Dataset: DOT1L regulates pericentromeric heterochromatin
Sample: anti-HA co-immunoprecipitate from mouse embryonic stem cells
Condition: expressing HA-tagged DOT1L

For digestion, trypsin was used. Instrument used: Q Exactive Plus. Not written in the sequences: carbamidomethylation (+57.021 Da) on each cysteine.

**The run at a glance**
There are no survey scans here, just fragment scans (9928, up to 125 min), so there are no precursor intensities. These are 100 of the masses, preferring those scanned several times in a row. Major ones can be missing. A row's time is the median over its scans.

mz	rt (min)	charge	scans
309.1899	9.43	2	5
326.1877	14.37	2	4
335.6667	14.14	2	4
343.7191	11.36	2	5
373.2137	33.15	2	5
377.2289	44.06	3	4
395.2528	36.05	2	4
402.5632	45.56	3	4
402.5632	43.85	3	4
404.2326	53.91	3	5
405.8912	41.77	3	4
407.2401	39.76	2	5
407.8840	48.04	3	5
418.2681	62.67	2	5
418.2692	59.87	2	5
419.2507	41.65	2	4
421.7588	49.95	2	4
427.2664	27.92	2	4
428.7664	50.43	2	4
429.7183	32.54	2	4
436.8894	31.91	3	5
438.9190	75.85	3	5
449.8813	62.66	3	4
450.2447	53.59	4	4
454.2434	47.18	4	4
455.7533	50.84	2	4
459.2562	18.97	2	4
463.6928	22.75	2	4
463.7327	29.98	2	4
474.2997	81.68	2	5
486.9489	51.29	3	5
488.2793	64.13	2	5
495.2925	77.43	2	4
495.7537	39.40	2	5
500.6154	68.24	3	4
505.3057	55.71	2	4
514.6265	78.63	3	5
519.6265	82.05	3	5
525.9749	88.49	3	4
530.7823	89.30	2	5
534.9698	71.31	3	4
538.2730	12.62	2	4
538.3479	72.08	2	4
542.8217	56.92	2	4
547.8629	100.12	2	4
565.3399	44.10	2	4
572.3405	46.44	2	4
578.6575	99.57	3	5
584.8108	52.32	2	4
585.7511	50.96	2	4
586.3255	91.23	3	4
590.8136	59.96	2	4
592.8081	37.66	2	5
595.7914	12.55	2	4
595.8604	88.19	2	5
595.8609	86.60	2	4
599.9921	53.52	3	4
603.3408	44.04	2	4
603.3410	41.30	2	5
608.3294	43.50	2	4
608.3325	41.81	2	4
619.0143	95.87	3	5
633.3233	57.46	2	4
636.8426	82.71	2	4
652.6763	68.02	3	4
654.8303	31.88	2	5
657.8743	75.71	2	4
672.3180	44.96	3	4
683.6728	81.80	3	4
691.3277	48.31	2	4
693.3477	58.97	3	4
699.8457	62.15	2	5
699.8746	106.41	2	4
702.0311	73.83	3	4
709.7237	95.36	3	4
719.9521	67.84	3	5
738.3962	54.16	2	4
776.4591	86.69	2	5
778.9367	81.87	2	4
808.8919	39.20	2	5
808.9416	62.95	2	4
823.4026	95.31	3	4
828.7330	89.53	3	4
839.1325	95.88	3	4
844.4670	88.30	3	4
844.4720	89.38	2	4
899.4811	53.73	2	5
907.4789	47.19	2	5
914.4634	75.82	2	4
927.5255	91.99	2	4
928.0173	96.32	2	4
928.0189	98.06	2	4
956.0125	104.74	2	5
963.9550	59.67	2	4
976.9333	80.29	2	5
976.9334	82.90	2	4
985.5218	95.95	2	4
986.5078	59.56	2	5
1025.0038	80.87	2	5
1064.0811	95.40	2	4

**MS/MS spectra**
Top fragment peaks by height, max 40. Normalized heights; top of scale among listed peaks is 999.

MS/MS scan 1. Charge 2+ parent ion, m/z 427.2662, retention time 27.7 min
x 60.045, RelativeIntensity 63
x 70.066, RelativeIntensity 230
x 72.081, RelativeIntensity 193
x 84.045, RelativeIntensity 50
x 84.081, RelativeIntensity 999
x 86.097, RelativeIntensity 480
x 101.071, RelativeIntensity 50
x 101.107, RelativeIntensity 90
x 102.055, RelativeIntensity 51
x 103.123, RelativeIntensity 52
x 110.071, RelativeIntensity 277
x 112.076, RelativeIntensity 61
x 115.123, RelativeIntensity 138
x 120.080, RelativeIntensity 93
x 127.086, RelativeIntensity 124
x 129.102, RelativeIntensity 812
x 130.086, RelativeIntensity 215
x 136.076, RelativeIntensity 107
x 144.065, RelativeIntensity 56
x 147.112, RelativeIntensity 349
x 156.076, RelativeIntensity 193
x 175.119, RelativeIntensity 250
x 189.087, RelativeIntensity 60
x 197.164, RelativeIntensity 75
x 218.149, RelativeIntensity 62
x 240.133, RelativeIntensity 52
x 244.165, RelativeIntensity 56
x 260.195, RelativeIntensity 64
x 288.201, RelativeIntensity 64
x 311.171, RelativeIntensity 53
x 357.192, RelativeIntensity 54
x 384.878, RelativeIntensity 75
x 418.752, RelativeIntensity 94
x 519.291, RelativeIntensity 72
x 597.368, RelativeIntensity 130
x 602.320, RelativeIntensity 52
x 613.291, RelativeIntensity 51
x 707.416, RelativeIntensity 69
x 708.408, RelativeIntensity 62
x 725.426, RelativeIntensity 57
Labelled peaks: {"y1": 147.112, "y2": 260.195, "y5": 597.368, "y6": 725.426, "b6": 707.416, "y1-H2O": 129.102, "y1-NH3": 130.086, "b2-NH3": 240.133, "a1": 101.107, "precursor-NH3²⁺": 418.752, "imm S": 60.045, "imm Q-NH3": 84.045, "imm K-NH3": 84.081, "imm L/I": 86.097, "imm Q": 101.071, "imm H": 110.071}
Putative IDs: {"KQHSLLK": "98%"}

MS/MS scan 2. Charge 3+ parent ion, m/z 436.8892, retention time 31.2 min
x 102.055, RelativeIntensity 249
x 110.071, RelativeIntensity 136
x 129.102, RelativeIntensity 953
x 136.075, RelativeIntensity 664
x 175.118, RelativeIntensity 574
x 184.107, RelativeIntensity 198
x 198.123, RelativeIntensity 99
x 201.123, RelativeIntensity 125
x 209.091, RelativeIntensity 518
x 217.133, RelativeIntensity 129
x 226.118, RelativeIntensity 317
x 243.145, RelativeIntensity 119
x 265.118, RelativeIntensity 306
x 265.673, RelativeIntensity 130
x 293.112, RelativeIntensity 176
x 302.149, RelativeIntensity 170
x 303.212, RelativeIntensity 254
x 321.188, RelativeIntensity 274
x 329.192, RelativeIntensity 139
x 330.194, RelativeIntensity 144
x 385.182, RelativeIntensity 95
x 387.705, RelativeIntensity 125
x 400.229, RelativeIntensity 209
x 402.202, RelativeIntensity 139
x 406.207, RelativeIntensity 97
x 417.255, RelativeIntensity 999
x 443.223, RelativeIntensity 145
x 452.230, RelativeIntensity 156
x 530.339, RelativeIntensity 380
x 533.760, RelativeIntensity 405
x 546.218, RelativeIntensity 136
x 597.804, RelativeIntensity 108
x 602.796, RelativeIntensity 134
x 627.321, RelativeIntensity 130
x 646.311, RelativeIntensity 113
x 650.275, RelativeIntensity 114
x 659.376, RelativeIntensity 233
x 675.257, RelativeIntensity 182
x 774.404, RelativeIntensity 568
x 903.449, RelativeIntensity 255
Labelled peaks: {"y1": 175.118, "y2": 303.212, "y3": 417.255, "y4": 530.339, "y4²⁺": 265.673, "y5": 659.376, "y5²⁺": 330.194, "y6": 774.404, "y6²⁺": 387.705, "y7": 903.449, "y7²⁺": 452.230, "y8²⁺": 533.760, "y9²⁺": 597.804, "b2": 243.145, "b3": 406.207, "b5": 650.275, "y3-NH3": 400.229, "y5-H2O²⁺": 321.188, "y7-H2O²⁺": 443.223, "b2-NH3": 226.118, "internal YE-CO": 265.118, "internal YE": 293.112, "imm E": 102.055, "imm Y": 136.075}
Putative IDs: {"NKYEDEINKR": "99%"}

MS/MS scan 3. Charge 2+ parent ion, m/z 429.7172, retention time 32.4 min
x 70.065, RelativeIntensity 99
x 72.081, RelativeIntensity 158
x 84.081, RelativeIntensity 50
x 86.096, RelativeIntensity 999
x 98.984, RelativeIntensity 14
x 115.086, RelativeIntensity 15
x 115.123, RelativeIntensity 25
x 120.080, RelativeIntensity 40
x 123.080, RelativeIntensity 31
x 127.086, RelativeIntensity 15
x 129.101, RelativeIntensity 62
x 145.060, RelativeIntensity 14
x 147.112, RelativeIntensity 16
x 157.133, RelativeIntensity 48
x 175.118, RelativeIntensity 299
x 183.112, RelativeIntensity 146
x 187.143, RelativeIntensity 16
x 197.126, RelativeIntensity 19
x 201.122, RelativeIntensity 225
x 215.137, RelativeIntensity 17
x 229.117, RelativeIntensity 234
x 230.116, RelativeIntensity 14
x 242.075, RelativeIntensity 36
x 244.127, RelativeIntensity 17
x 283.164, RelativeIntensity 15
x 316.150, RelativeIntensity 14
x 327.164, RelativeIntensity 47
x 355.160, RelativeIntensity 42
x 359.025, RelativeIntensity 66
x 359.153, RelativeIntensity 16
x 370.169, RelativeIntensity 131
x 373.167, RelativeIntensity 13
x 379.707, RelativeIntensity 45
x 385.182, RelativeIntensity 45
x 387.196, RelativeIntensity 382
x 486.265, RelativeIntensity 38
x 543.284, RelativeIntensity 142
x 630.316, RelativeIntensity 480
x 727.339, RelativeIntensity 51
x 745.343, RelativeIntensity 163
Labelled peaks: {"y1": 175.118, "y3": 387.196, "y4": 486.265, "y5": 543.284, "y6": 630.316, "y7": 745.343, "b2": 229.117, "b3": 316.150, "b4": 373.167, "y3-NH3": 370.169, "y7-H2O": 727.339, "b4-H2O": 355.160, "a2": 201.122, "internal SG": 145.060, "internal VP": 197.126, "internal SGV": 244.127, "internal DSGV": 359.153, "imm P": 70.065, "imm V": 72.081, "imm L/I": 86.096}
Putative IDs: {"LDSGVPDR": "90%"}

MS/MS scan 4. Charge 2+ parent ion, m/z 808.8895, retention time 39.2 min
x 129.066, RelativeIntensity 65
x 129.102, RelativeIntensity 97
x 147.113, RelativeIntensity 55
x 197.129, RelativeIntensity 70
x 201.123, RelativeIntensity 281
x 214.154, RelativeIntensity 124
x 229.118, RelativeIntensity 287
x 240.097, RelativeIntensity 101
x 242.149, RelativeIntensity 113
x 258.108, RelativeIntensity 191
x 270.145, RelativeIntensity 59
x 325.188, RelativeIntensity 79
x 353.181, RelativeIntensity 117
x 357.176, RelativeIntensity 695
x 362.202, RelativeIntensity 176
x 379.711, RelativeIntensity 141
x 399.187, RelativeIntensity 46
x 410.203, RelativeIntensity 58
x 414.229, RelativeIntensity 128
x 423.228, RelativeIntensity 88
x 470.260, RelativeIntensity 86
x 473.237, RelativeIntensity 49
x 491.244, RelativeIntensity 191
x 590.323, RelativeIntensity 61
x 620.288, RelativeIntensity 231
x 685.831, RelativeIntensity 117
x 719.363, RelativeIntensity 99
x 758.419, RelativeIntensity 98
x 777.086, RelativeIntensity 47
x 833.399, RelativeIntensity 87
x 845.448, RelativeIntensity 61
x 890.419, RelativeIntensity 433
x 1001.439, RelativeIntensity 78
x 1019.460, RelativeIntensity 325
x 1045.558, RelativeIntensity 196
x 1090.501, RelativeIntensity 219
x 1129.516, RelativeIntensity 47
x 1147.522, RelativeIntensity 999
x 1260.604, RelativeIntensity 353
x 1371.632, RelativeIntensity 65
Labelled peaks: {"y1": 147.113, "y3": 362.202, "y4": 491.244, "y5": 620.288, "y7": 833.399, "y8": 890.419, "y9": 1019.460, "y10": 1090.501, "y11": 1147.522, "y12": 1260.604, "b2": 229.118, "b3": 357.176, "b4": 470.260, "y1-H2O": 129.102, "y4-H2O": 473.237, "y11-H2O": 1129.516, "y13-NH3": 1371.632, "y13-H2O²⁺": 685.831, "a2": 201.123, "internal GA": 129.066, "internal QL-CO": 214.154, "internal EQ-H2O": 240.097, "internal QL": 242.149, "internal EQ": 258.108}
Putative IDs: {"VEQLGAEGNVEESQK": "99%"}

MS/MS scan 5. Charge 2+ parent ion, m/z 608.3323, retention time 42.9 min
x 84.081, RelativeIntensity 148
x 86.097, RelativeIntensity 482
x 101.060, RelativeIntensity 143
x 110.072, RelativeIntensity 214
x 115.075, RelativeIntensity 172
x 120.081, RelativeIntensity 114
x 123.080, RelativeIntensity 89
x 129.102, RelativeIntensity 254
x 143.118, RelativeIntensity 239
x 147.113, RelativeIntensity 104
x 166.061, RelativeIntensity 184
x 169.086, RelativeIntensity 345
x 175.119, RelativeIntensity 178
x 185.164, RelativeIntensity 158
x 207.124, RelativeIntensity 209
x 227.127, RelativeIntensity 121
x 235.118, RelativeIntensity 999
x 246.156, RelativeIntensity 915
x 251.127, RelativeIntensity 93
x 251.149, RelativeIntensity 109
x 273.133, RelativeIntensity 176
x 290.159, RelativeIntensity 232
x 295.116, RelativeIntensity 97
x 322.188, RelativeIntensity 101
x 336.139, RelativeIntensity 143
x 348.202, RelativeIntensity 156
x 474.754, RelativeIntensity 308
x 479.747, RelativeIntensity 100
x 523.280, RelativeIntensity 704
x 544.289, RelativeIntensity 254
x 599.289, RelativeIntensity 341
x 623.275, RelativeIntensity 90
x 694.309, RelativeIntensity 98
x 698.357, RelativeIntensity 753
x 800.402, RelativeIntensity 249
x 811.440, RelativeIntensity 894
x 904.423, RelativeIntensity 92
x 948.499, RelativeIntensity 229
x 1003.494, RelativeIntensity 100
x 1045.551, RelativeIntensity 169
Labelled peaks: {"y1": 175.119, "y2": 246.156, "y5": 599.289, "y6": 698.357, "y7": 811.440, "y8": 948.499, "y8²⁺": 474.754, "y9": 1045.551, "y9²⁺": 523.280, "a2": 143.118, "internal PH-CO": 207.124, "internal PH": 235.118, "internal HL": 251.149, "internal IPH": 348.202, "imm L/I": 86.097, "imm H": 110.072}
Putative IDs: {"GIPHLVTHDAR": "99%"}

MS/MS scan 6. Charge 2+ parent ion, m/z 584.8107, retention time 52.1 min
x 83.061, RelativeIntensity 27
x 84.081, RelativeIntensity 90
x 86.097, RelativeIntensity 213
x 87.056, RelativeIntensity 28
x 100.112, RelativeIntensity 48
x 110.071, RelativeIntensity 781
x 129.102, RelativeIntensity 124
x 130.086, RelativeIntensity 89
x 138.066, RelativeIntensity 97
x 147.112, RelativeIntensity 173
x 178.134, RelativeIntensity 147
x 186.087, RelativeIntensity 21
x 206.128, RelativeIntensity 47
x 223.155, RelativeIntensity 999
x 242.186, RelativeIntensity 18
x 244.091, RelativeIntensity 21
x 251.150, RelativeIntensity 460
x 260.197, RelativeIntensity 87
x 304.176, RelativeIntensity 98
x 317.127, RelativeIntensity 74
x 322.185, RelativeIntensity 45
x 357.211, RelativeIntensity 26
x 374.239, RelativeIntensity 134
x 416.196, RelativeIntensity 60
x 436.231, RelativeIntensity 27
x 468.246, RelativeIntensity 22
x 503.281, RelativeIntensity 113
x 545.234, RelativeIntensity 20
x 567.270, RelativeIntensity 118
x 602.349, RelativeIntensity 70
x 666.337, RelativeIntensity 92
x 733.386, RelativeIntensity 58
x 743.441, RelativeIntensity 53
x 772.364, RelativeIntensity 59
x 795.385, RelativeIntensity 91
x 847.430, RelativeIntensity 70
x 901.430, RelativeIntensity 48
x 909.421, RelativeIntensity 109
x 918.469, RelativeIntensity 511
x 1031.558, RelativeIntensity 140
Labelled peaks: {"y1": 147.112, "y2": 260.197, "y3": 374.239, "y4": 503.281, "y5": 602.349, "y6": 733.386, "y7": 847.430, "y8": 918.469, "y9": 1031.558, "b2": 251.150, "b3": 322.185, "b4": 436.231, "b5": 567.270, "b6": 666.337, "b7": 795.385, "b8": 909.421, "y1-H2O": 129.102, "y1-NH3": 130.086, "y2-H2O": 242.186, "y3-NH3": 357.211, "b3-H2O": 304.176, "a2": 223.155, "internal AN": 186.087, "internal EN": 244.091, "internal ANM": 317.127, "internal ANMV": 416.196, "imm K-NH3": 84.081, "imm L/I": 86.097, "imm N": 87.056, "imm H": 110.071}
Putative IDs: {"HIANMVENLK": "99%"}

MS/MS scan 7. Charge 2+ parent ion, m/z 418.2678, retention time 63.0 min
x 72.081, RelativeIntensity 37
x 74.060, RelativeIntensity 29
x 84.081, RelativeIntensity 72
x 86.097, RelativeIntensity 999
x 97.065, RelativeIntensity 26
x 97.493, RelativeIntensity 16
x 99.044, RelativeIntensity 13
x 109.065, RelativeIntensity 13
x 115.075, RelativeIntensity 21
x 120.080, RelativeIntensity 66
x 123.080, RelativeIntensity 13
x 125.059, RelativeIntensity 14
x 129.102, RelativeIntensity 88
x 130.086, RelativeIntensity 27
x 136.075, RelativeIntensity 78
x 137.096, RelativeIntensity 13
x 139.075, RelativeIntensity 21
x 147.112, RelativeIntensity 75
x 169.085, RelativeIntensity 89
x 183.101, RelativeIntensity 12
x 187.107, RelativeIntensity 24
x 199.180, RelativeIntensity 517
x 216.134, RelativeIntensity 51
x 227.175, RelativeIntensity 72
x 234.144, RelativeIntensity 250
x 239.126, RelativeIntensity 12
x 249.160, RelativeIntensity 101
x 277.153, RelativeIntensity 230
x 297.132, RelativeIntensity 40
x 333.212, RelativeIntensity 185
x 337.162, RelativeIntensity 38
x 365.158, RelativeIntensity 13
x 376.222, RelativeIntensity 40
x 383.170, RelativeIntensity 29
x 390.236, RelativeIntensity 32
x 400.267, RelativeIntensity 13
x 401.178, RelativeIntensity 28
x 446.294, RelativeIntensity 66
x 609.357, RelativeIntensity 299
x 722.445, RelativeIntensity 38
Labelled peaks: {"y1": 147.112, "y2": 234.144, "y3": 333.212, "y4": 446.294, "y5": 609.357, "y6": 722.445, "b2": 227.175, "b3": 390.236, "y1-H2O": 129.102, "y1-NH3": 130.086, "y2-H2O": 216.134, "a2": 199.180, "internal VS": 187.107, "internal IY-CO": 249.160, "internal IY": 277.153, "internal YLV": 376.222, "imm V": 72.081, "imm K-NH3": 84.081, "imm L/I": 86.097, "imm Y": 136.075}
Putative IDs: {"LIYLVSK": "99%"}

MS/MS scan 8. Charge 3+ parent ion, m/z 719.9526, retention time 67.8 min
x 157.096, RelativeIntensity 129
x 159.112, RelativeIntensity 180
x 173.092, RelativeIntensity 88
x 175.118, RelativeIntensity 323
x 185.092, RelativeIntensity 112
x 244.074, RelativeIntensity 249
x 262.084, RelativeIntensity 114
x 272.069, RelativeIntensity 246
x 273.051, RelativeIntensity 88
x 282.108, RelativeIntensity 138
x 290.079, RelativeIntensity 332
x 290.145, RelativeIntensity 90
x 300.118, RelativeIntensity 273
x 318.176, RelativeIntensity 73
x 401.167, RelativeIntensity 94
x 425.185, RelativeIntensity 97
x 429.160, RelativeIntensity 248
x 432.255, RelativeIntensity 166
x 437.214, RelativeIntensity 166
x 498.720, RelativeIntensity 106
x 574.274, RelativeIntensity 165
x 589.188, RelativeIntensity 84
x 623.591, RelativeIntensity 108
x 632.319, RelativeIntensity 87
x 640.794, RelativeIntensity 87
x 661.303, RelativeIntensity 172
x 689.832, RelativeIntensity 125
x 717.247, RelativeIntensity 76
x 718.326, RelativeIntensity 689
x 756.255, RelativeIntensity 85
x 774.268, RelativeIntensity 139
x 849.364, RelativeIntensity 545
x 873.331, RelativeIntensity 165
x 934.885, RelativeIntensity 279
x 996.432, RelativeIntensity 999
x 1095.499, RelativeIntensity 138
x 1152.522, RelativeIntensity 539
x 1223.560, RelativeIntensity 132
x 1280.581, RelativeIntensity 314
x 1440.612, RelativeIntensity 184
Labelled peaks: {"y1": 175.118, "y2": 290.145, "y3": 437.214, "y4": 574.274, "y5": 661.303, "y6": 718.326, "y7": 849.364, "y7²⁺": 425.185, "y8": 996.432, "y8²⁺": 498.720, "y9": 1095.499, "y10": 1152.522, "y11": 1223.560, "y12": 1280.581, "y12²⁺": 640.794, "y13": 1440.612, "y17²⁺": 934.885, "y17³⁺": 623.591, "b2": 290.079, "b5": 589.188, "b2-H2O": 272.069, "a2": 262.084, "internal GV": 157.096, "internal PS": 185.092, "internal PSD-H2O": 282.108, "internal PSD": 300.118, "internal PSDE": 429.160}
Putative IDs: {"ECPSDECGAGVFMGSHFDR": "99%"}

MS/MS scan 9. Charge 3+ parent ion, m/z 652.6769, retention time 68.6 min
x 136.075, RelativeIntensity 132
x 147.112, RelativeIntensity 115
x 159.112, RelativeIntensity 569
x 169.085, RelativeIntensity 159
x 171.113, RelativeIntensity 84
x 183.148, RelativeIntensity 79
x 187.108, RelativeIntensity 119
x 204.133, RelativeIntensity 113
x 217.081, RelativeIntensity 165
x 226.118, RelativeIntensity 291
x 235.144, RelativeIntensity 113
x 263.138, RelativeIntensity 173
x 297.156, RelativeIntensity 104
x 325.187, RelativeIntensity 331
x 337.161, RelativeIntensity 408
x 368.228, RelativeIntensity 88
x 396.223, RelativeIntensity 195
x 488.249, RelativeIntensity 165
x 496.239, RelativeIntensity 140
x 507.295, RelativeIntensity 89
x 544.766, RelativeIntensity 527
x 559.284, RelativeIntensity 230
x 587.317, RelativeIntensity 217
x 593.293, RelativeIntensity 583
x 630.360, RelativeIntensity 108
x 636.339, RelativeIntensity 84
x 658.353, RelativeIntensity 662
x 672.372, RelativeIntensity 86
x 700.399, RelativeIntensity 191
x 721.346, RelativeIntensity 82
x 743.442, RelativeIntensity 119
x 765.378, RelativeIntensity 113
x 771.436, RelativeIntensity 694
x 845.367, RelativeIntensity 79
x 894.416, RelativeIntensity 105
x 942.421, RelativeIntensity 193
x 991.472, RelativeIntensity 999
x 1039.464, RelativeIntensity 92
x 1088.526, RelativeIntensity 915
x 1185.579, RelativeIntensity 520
Labelled peaks: {"y1": 147.112, "y4": 507.295, "y5": 636.339, "y6": 765.378, "y7": 894.416, "y8": 991.472, "y8²⁺": 496.239, "y9": 1088.526, "y9²⁺": 544.766, "y10": 1185.579, "y10²⁺": 593.293, "b3": 297.156, "b4": 396.223, "b5": 559.284, "b6": 658.353, "b7": 771.436, "a4": 368.228, "a6": 630.360, "a7": 743.442, "internal PQ": 226.118, "internal VY-CO": 235.144, "internal VY": 263.138, "internal PQV": 325.187, "internal PQVY": 488.249, "internal PQVYV": 587.317, "internal PQVYVL": 700.399, "imm Y": 136.075}
Putative IDs: {"APQVYVLPPPEEEMTKK": "99%"}

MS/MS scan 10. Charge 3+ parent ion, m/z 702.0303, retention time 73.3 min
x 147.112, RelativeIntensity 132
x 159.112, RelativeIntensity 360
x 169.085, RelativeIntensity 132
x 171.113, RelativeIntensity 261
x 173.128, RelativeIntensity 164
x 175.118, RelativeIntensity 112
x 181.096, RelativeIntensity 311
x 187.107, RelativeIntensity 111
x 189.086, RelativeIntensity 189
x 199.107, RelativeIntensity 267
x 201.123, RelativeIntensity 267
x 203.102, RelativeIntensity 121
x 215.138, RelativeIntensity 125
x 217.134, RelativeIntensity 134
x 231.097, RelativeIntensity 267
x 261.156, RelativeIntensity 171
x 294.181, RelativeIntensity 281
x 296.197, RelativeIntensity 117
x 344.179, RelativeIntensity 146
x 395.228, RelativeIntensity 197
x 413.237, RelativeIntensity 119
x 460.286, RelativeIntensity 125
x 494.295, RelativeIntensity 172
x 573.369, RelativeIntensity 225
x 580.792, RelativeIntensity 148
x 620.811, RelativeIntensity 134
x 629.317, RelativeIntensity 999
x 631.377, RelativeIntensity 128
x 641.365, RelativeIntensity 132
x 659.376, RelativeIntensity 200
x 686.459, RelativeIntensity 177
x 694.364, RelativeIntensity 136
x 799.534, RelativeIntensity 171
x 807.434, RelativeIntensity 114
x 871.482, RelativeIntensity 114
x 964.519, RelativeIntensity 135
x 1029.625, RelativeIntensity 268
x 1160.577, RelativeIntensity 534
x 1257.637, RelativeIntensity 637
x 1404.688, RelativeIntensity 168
Labelled peaks: {"y1": 147.112, "y2": 261.156, "y5": 631.377, "y10": 1160.577, "y10²⁺": 580.792, "y11": 1257.637, "y11²⁺": 629.317, "y12": 1404.688, "b2": 189.086, "y11-NH3²⁺": 620.811, "internal TPTL": 413.237, "internal PTLTVF": 659.376}
Putative IDs: {"STPTLTVFPPSSEELKENK": "90%"}

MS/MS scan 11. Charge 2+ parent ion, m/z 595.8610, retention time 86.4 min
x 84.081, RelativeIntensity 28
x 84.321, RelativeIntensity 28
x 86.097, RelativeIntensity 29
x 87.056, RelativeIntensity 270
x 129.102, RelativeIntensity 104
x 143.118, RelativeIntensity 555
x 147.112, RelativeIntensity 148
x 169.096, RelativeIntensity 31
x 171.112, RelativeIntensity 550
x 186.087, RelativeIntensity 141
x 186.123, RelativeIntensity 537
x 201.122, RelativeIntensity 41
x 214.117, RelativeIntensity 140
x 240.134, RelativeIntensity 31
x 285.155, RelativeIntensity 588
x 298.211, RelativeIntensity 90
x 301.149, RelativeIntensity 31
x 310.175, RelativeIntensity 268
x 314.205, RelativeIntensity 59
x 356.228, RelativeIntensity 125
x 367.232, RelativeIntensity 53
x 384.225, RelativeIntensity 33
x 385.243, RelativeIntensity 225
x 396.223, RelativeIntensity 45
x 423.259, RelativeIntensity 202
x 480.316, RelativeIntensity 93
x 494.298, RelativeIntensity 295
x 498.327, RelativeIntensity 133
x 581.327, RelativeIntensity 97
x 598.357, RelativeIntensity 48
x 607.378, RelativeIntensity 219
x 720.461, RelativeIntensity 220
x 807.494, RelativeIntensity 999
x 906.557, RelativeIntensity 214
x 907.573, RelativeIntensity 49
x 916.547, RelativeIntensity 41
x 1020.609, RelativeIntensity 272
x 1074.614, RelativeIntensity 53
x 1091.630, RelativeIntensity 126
Labelled peaks: {"y1": 147.112, "y2": 310.175, "y3": 423.259, "y4": 494.298, "y5": 607.378, "y6": 720.461, "y7": 807.494, "y8": 906.557, "y9": 1020.609, "y10": 1091.630, "b2": 171.112, "b3": 285.155, "b4": 384.225, "y1-H2O": 129.102, "y10-NH3": 1074.614, "a2": 143.118, "a4": 356.228, "internal AN": 186.087, "internal NV-CO": 186.123, "internal SL": 201.122, "internal NV": 214.117, "internal LLA": 298.211, "internal NVS": 301.149, "internal SLL": 314.205, "internal SLLA": 385.243, "imm K-NH3": 84.081, "imm L/I": 86.097, "imm N": 87.056}
Putative IDs: {"VANVSLLALYK": "99%"}

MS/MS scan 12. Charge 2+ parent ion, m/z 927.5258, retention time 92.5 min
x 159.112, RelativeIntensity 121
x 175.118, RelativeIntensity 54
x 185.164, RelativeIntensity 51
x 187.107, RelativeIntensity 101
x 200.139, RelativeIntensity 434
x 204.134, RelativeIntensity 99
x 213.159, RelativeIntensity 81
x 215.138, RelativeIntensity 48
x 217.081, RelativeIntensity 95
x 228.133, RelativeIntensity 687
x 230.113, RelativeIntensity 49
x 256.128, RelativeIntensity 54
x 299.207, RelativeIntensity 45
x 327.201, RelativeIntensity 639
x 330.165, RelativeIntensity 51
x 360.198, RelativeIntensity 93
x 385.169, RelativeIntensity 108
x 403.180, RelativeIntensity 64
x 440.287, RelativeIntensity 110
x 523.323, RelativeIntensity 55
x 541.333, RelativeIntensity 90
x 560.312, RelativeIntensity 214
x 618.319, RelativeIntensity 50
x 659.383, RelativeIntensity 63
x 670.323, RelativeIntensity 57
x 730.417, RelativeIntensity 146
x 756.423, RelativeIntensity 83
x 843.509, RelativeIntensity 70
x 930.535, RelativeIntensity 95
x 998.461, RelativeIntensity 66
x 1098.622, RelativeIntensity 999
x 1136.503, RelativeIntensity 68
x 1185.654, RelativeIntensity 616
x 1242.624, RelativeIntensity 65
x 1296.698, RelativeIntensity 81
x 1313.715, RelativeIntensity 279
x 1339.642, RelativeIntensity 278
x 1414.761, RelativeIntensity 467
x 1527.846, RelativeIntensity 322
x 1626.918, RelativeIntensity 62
Labelled peaks: {"y1": 175.118, "y3": 360.198, "y5": 560.312, "y6": 659.383, "y7": 730.417, "y8": 843.509, "y9": 930.535, "y11": 1098.622, "y12": 1185.654, "y13": 1313.715, "y14": 1414.761, "y15": 1527.846, "y16": 1626.918, "b2": 228.133, "b3": 327.201, "b4": 440.287, "b5": 541.333, "b7": 756.423, "y13-NH3": 1296.698, "b5-H2O": 523.323, "a2": 200.139, "a3": 299.207, "internal VS-CO": 159.112, "internal IV-CO": 185.164, "internal VS": 187.107, "internal IV": 213.159, "internal LT": 215.138, "internal TQ": 230.113, "internal SPA": 256.128}
Putative IDs: {"NIVLTQSPASLAVSLGQR": "99%"}

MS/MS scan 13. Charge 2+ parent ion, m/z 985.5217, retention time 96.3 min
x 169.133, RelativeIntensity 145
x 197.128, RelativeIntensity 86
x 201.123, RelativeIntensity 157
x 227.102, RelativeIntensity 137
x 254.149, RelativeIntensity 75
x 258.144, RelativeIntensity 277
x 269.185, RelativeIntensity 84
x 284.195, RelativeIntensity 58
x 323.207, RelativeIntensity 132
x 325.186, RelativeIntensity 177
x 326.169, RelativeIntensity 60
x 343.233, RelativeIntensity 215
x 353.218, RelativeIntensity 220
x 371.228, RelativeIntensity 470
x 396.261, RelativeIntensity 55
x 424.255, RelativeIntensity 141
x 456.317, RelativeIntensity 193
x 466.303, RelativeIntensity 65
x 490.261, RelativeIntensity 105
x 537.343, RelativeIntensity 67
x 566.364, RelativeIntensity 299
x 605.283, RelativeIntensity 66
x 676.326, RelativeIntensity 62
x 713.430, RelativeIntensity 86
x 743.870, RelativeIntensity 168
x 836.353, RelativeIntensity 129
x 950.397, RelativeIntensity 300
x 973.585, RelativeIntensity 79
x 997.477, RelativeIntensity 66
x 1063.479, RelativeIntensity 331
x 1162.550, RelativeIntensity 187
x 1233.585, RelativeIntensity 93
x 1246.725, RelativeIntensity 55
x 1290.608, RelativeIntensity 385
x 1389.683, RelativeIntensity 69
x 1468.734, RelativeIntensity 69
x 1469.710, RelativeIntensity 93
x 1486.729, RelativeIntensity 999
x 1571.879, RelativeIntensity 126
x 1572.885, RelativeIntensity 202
Labelled peaks: {"y5": 490.261, "y6": 605.283, "y7": 676.326, "y8": 836.353, "y9": 950.397, "y10": 1063.479, "y11": 1162.550, "y12": 1233.585, "y13": 1290.608, "y14": 1389.683, "y15": 1486.729, "y15²⁺": 743.870, "b2": 201.123, "b4": 371.228, "y3-NH3": 258.144, "y15-NH3": 1469.710, "b4-H2O": 353.218, "b5-H2O": 466.303, "a4": 343.233, "internal PV-CO": 169.133, "internal PV": 197.128, "internal PVG": 254.149, "internal LGL": 284.195, "internal PVGA": 325.186, "internal PVGAV": 424.255}
Putative IDs: {"ISLGLPVGAVINCADNTGAK": "98%"}

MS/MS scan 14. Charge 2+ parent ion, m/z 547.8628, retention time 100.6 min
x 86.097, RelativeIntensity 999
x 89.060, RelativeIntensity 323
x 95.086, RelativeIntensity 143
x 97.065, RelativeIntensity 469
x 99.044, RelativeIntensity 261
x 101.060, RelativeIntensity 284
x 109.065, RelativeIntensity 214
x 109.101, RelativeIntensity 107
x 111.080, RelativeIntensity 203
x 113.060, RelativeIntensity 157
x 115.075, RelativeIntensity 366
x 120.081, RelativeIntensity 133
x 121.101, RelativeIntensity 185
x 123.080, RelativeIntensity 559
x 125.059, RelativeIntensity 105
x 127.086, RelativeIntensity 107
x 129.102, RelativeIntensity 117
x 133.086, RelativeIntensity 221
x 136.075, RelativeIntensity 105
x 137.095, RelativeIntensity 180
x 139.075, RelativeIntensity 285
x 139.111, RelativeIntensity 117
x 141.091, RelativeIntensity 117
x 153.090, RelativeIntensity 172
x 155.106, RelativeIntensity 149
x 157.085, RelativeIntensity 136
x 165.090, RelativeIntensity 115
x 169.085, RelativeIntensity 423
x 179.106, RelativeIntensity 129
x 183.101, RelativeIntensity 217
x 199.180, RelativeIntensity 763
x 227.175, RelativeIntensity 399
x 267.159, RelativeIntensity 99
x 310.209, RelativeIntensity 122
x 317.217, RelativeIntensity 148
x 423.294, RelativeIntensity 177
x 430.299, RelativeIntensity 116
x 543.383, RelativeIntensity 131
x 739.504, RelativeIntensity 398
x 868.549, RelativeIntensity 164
Labelled peaks: {"y3": 317.217, "y4": 430.299, "y5": 543.383, "y7": 739.504, "y8": 868.549, "b2": 227.175, "y1-H2O": 129.102, "a2": 199.180, "internal PVL": 310.209, "internal PVLL": 423.294, "imm L/I": 86.097}
Putative IDs: {"LLEPVLLLGK": "99%"}

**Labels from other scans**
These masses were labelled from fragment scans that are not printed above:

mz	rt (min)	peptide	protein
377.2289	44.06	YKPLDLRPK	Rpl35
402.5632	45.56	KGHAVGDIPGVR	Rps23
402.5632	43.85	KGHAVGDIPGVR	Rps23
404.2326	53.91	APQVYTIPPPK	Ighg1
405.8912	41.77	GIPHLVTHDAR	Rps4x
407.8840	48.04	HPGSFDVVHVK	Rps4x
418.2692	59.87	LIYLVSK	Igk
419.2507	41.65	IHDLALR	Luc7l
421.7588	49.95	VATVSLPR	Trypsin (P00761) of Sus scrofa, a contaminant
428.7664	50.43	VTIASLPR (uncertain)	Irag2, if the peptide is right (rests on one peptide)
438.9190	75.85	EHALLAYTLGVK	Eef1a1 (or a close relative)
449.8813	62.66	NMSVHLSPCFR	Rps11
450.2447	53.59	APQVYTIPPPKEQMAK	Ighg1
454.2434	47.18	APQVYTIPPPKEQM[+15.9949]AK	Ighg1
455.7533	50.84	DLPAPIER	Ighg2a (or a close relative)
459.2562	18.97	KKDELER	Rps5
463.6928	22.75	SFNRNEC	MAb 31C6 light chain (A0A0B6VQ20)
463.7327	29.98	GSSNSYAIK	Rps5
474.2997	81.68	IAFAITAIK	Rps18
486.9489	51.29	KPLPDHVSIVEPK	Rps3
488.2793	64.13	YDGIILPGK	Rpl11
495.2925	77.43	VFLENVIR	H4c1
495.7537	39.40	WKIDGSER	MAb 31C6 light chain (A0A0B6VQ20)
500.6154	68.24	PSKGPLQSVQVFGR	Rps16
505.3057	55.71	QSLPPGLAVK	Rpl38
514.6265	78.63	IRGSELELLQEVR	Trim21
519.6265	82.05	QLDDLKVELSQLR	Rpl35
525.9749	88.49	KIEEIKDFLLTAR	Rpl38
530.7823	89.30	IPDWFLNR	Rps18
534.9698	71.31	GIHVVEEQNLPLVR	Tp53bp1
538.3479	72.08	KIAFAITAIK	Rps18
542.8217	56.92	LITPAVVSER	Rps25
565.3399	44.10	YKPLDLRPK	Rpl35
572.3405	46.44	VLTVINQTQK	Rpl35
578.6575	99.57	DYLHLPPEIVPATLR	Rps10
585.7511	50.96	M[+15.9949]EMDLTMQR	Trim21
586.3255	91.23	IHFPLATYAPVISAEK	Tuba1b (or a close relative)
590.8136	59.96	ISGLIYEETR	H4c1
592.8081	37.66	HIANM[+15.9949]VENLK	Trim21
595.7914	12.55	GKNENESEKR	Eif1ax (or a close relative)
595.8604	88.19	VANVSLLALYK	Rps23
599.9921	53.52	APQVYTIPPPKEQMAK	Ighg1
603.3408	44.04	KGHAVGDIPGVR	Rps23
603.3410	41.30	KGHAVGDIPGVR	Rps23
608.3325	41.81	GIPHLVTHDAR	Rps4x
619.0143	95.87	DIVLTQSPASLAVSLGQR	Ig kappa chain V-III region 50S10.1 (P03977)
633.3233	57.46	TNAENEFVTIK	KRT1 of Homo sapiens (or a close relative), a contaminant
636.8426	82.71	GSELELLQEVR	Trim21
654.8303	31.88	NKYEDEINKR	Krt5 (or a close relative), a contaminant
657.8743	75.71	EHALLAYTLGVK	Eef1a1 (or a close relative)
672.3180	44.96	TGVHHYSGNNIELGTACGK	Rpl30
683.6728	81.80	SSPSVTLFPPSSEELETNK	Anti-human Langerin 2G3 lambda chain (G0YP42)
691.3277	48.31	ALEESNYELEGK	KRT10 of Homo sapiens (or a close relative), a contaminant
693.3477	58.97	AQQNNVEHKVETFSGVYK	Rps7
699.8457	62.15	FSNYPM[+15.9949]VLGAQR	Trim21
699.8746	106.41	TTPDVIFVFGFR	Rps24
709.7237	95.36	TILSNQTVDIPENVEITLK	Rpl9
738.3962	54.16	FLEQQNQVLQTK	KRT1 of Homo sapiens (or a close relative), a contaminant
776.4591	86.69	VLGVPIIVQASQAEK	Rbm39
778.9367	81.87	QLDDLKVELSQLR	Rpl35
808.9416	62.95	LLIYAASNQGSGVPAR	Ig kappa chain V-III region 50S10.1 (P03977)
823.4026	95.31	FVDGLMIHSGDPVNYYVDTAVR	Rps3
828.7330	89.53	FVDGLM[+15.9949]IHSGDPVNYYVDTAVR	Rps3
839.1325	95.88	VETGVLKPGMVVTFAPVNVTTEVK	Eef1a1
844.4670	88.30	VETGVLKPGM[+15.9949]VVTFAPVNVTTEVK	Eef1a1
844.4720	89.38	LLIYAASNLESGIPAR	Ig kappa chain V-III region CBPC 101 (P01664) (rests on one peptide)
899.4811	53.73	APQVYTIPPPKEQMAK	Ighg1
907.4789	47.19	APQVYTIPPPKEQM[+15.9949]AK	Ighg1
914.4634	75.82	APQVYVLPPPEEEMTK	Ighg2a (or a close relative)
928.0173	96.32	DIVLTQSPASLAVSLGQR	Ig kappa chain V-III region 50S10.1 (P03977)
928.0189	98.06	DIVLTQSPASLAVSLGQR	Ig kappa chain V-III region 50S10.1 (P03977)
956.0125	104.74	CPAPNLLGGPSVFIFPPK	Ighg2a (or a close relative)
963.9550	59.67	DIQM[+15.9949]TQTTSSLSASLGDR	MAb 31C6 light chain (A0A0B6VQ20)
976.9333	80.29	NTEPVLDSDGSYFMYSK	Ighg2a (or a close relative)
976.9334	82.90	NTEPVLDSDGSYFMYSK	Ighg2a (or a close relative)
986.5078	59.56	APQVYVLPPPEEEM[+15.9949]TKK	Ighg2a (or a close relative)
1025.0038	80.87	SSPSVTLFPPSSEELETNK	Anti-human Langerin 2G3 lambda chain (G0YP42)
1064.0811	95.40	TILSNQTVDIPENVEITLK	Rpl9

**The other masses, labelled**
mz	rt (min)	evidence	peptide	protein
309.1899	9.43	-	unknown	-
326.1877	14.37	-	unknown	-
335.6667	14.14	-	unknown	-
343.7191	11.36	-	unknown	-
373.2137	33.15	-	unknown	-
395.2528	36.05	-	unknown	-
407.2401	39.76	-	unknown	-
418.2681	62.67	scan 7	LIYLVSK	Igk
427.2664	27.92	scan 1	KQHSLLK	Rps15
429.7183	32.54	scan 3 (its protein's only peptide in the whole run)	LDSGVPDR	Anti-acid phosphatase variable light chain 11 (A2MY50) (rests on one peptide)
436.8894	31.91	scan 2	NKYEDEINKR	Krt5 (or a close relative), a contaminant
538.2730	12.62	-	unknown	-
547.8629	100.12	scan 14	LLEPVLLLGK	Rps16
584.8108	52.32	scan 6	HIANMVENLK	Trim21
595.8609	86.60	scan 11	VANVSLLALYK	Rps23
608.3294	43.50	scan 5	GIPHLVTHDAR	Rps4x
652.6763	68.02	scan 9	APQVYVLPPPEEEMTKK	Ighg2a (or a close relative)
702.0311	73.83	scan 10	STPTLTVFPPSSEELKENK	Iglc2
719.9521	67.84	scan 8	ECPSDECGAGVFMGSHFDR	Rps27a
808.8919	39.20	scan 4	VEQLGAEGNVEESQK	Luc7l2
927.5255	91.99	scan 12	NIVLTQSPASLAVSLGQR	Ig kappa chain V-III region MOPC 63 (P01661)
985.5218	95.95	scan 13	ISLGLPVGAVINCADNTGAK	Rpl23

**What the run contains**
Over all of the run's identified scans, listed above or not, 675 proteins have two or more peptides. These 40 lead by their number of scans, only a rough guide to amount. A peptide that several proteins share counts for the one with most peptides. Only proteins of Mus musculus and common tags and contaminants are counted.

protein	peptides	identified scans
MAb 31C6 light chain (LC, A0A0B6VQ20)	32	575
Ig gamma-1 chain C region secreted form (Ighg1, P01868)	17	326
TP53-binding protein 1 (Tp53bp1, P70399)	63	126
E3 ubiquitin-protein ligase TRIM21 (Trim21, Q62191)	26	109
Plectin (Plec, Q9QXS1)	102	107
Small ribosomal subunit protein uS3 (Rps3, P62908)	24	86
Small ribosomal subunit protein uS13 (Rps18, P62270)	20	81
Small ribosomal subunit protein uS7 (Rps5, P97461)	13	77
Elongation factor 1-alpha 1 (Eef1a1, P10126)	21	74
Immunoglobulin heavy constant gamma 2A (Ighg2a, P01865) (or a close relative)	9	74
Small ribosomal subunit protein eS4 (Rps4x, P62702)	20	73
Poly [ADP-ribose] polymerase 1 (Parp1, P11103)	33	70
Heat shock cognate 71 kDa protein (Hspa8, P63017)	36	68
Small ribosomal subunit protein uS12 (Rps23, P62267)	8	64
Actin, cytoplasmic 2 (Actg1, P63260) (or a close relative)	17	63
DNA topoisomerase 2-alpha (Top2a, Q01320)	48	61
Keratin, type II cytoskeletal 5 (Krt5, Q922U2), a common contaminant	23	61
Small ribosomal subunit protein eS1 (Rps3a, P97351)	22	61
Small ribosomal subunit protein uS9 (Rps16, P14131)	18	55
Small ribosomal subunit protein eS17 (Rps17, P63276)	11	50
Vimentin (Vim, P20152)	32	49
ADP/ATP translocase 2 (Slc25a5, P51881)	18	49
Keratin, type II cytoskeletal 1 (KRT1, P04264, Homo sapiens), a common contaminant	11	47
Elongation factor 2 (Eef2, P58252)	31	46
Arginine and glutamate-rich protein 1 (Arglu1, Q3UL36)	24	45
Small ribosomal subunit protein eS7 (Rps7, P62082)	19	45
Ubiquitin-ribosomal protein eS31 fusion protein (Rps27a, P62983)	9	45
Large ribosomal subunit protein uL29 (Rpl35, Q6ZWV7)	11	44
Fibronectin (Fn1, P11276)	35	43
Small ribosomal subunit protein eS10 (Rps10, P63325)	12	43
Probable ATP-dependent RNA helicase DDX5 (Ddx5, Q61656)	27	42
Tubulin beta-4B chain (Tubb4b, P68372)	17	42
Immunoglobulin heavy constant gamma 2B (Ighg2b, P01867)	12	42
Tubulin alpha-1B chain (Tuba1b, P05213) (or a close relative)	16	41
Small ribosomal subunit protein uS17 (Rps11, P62281)	13	41
Nucleolin (Ncl, P09405)	28	39
Splicing factor, proline- and glutamine-rich (Sfpq, Q8VIJ6)	24	39
Putative RNA-binding protein Luc7-like 1 (Luc7l, Q9CYI4)	20	39
Large ribosomal subunit protein uL14 (Rpl23, P62830)	10	39
Serine/arginine repetitive matrix protein 2 (Srrm2, Q8BTI8)	29	37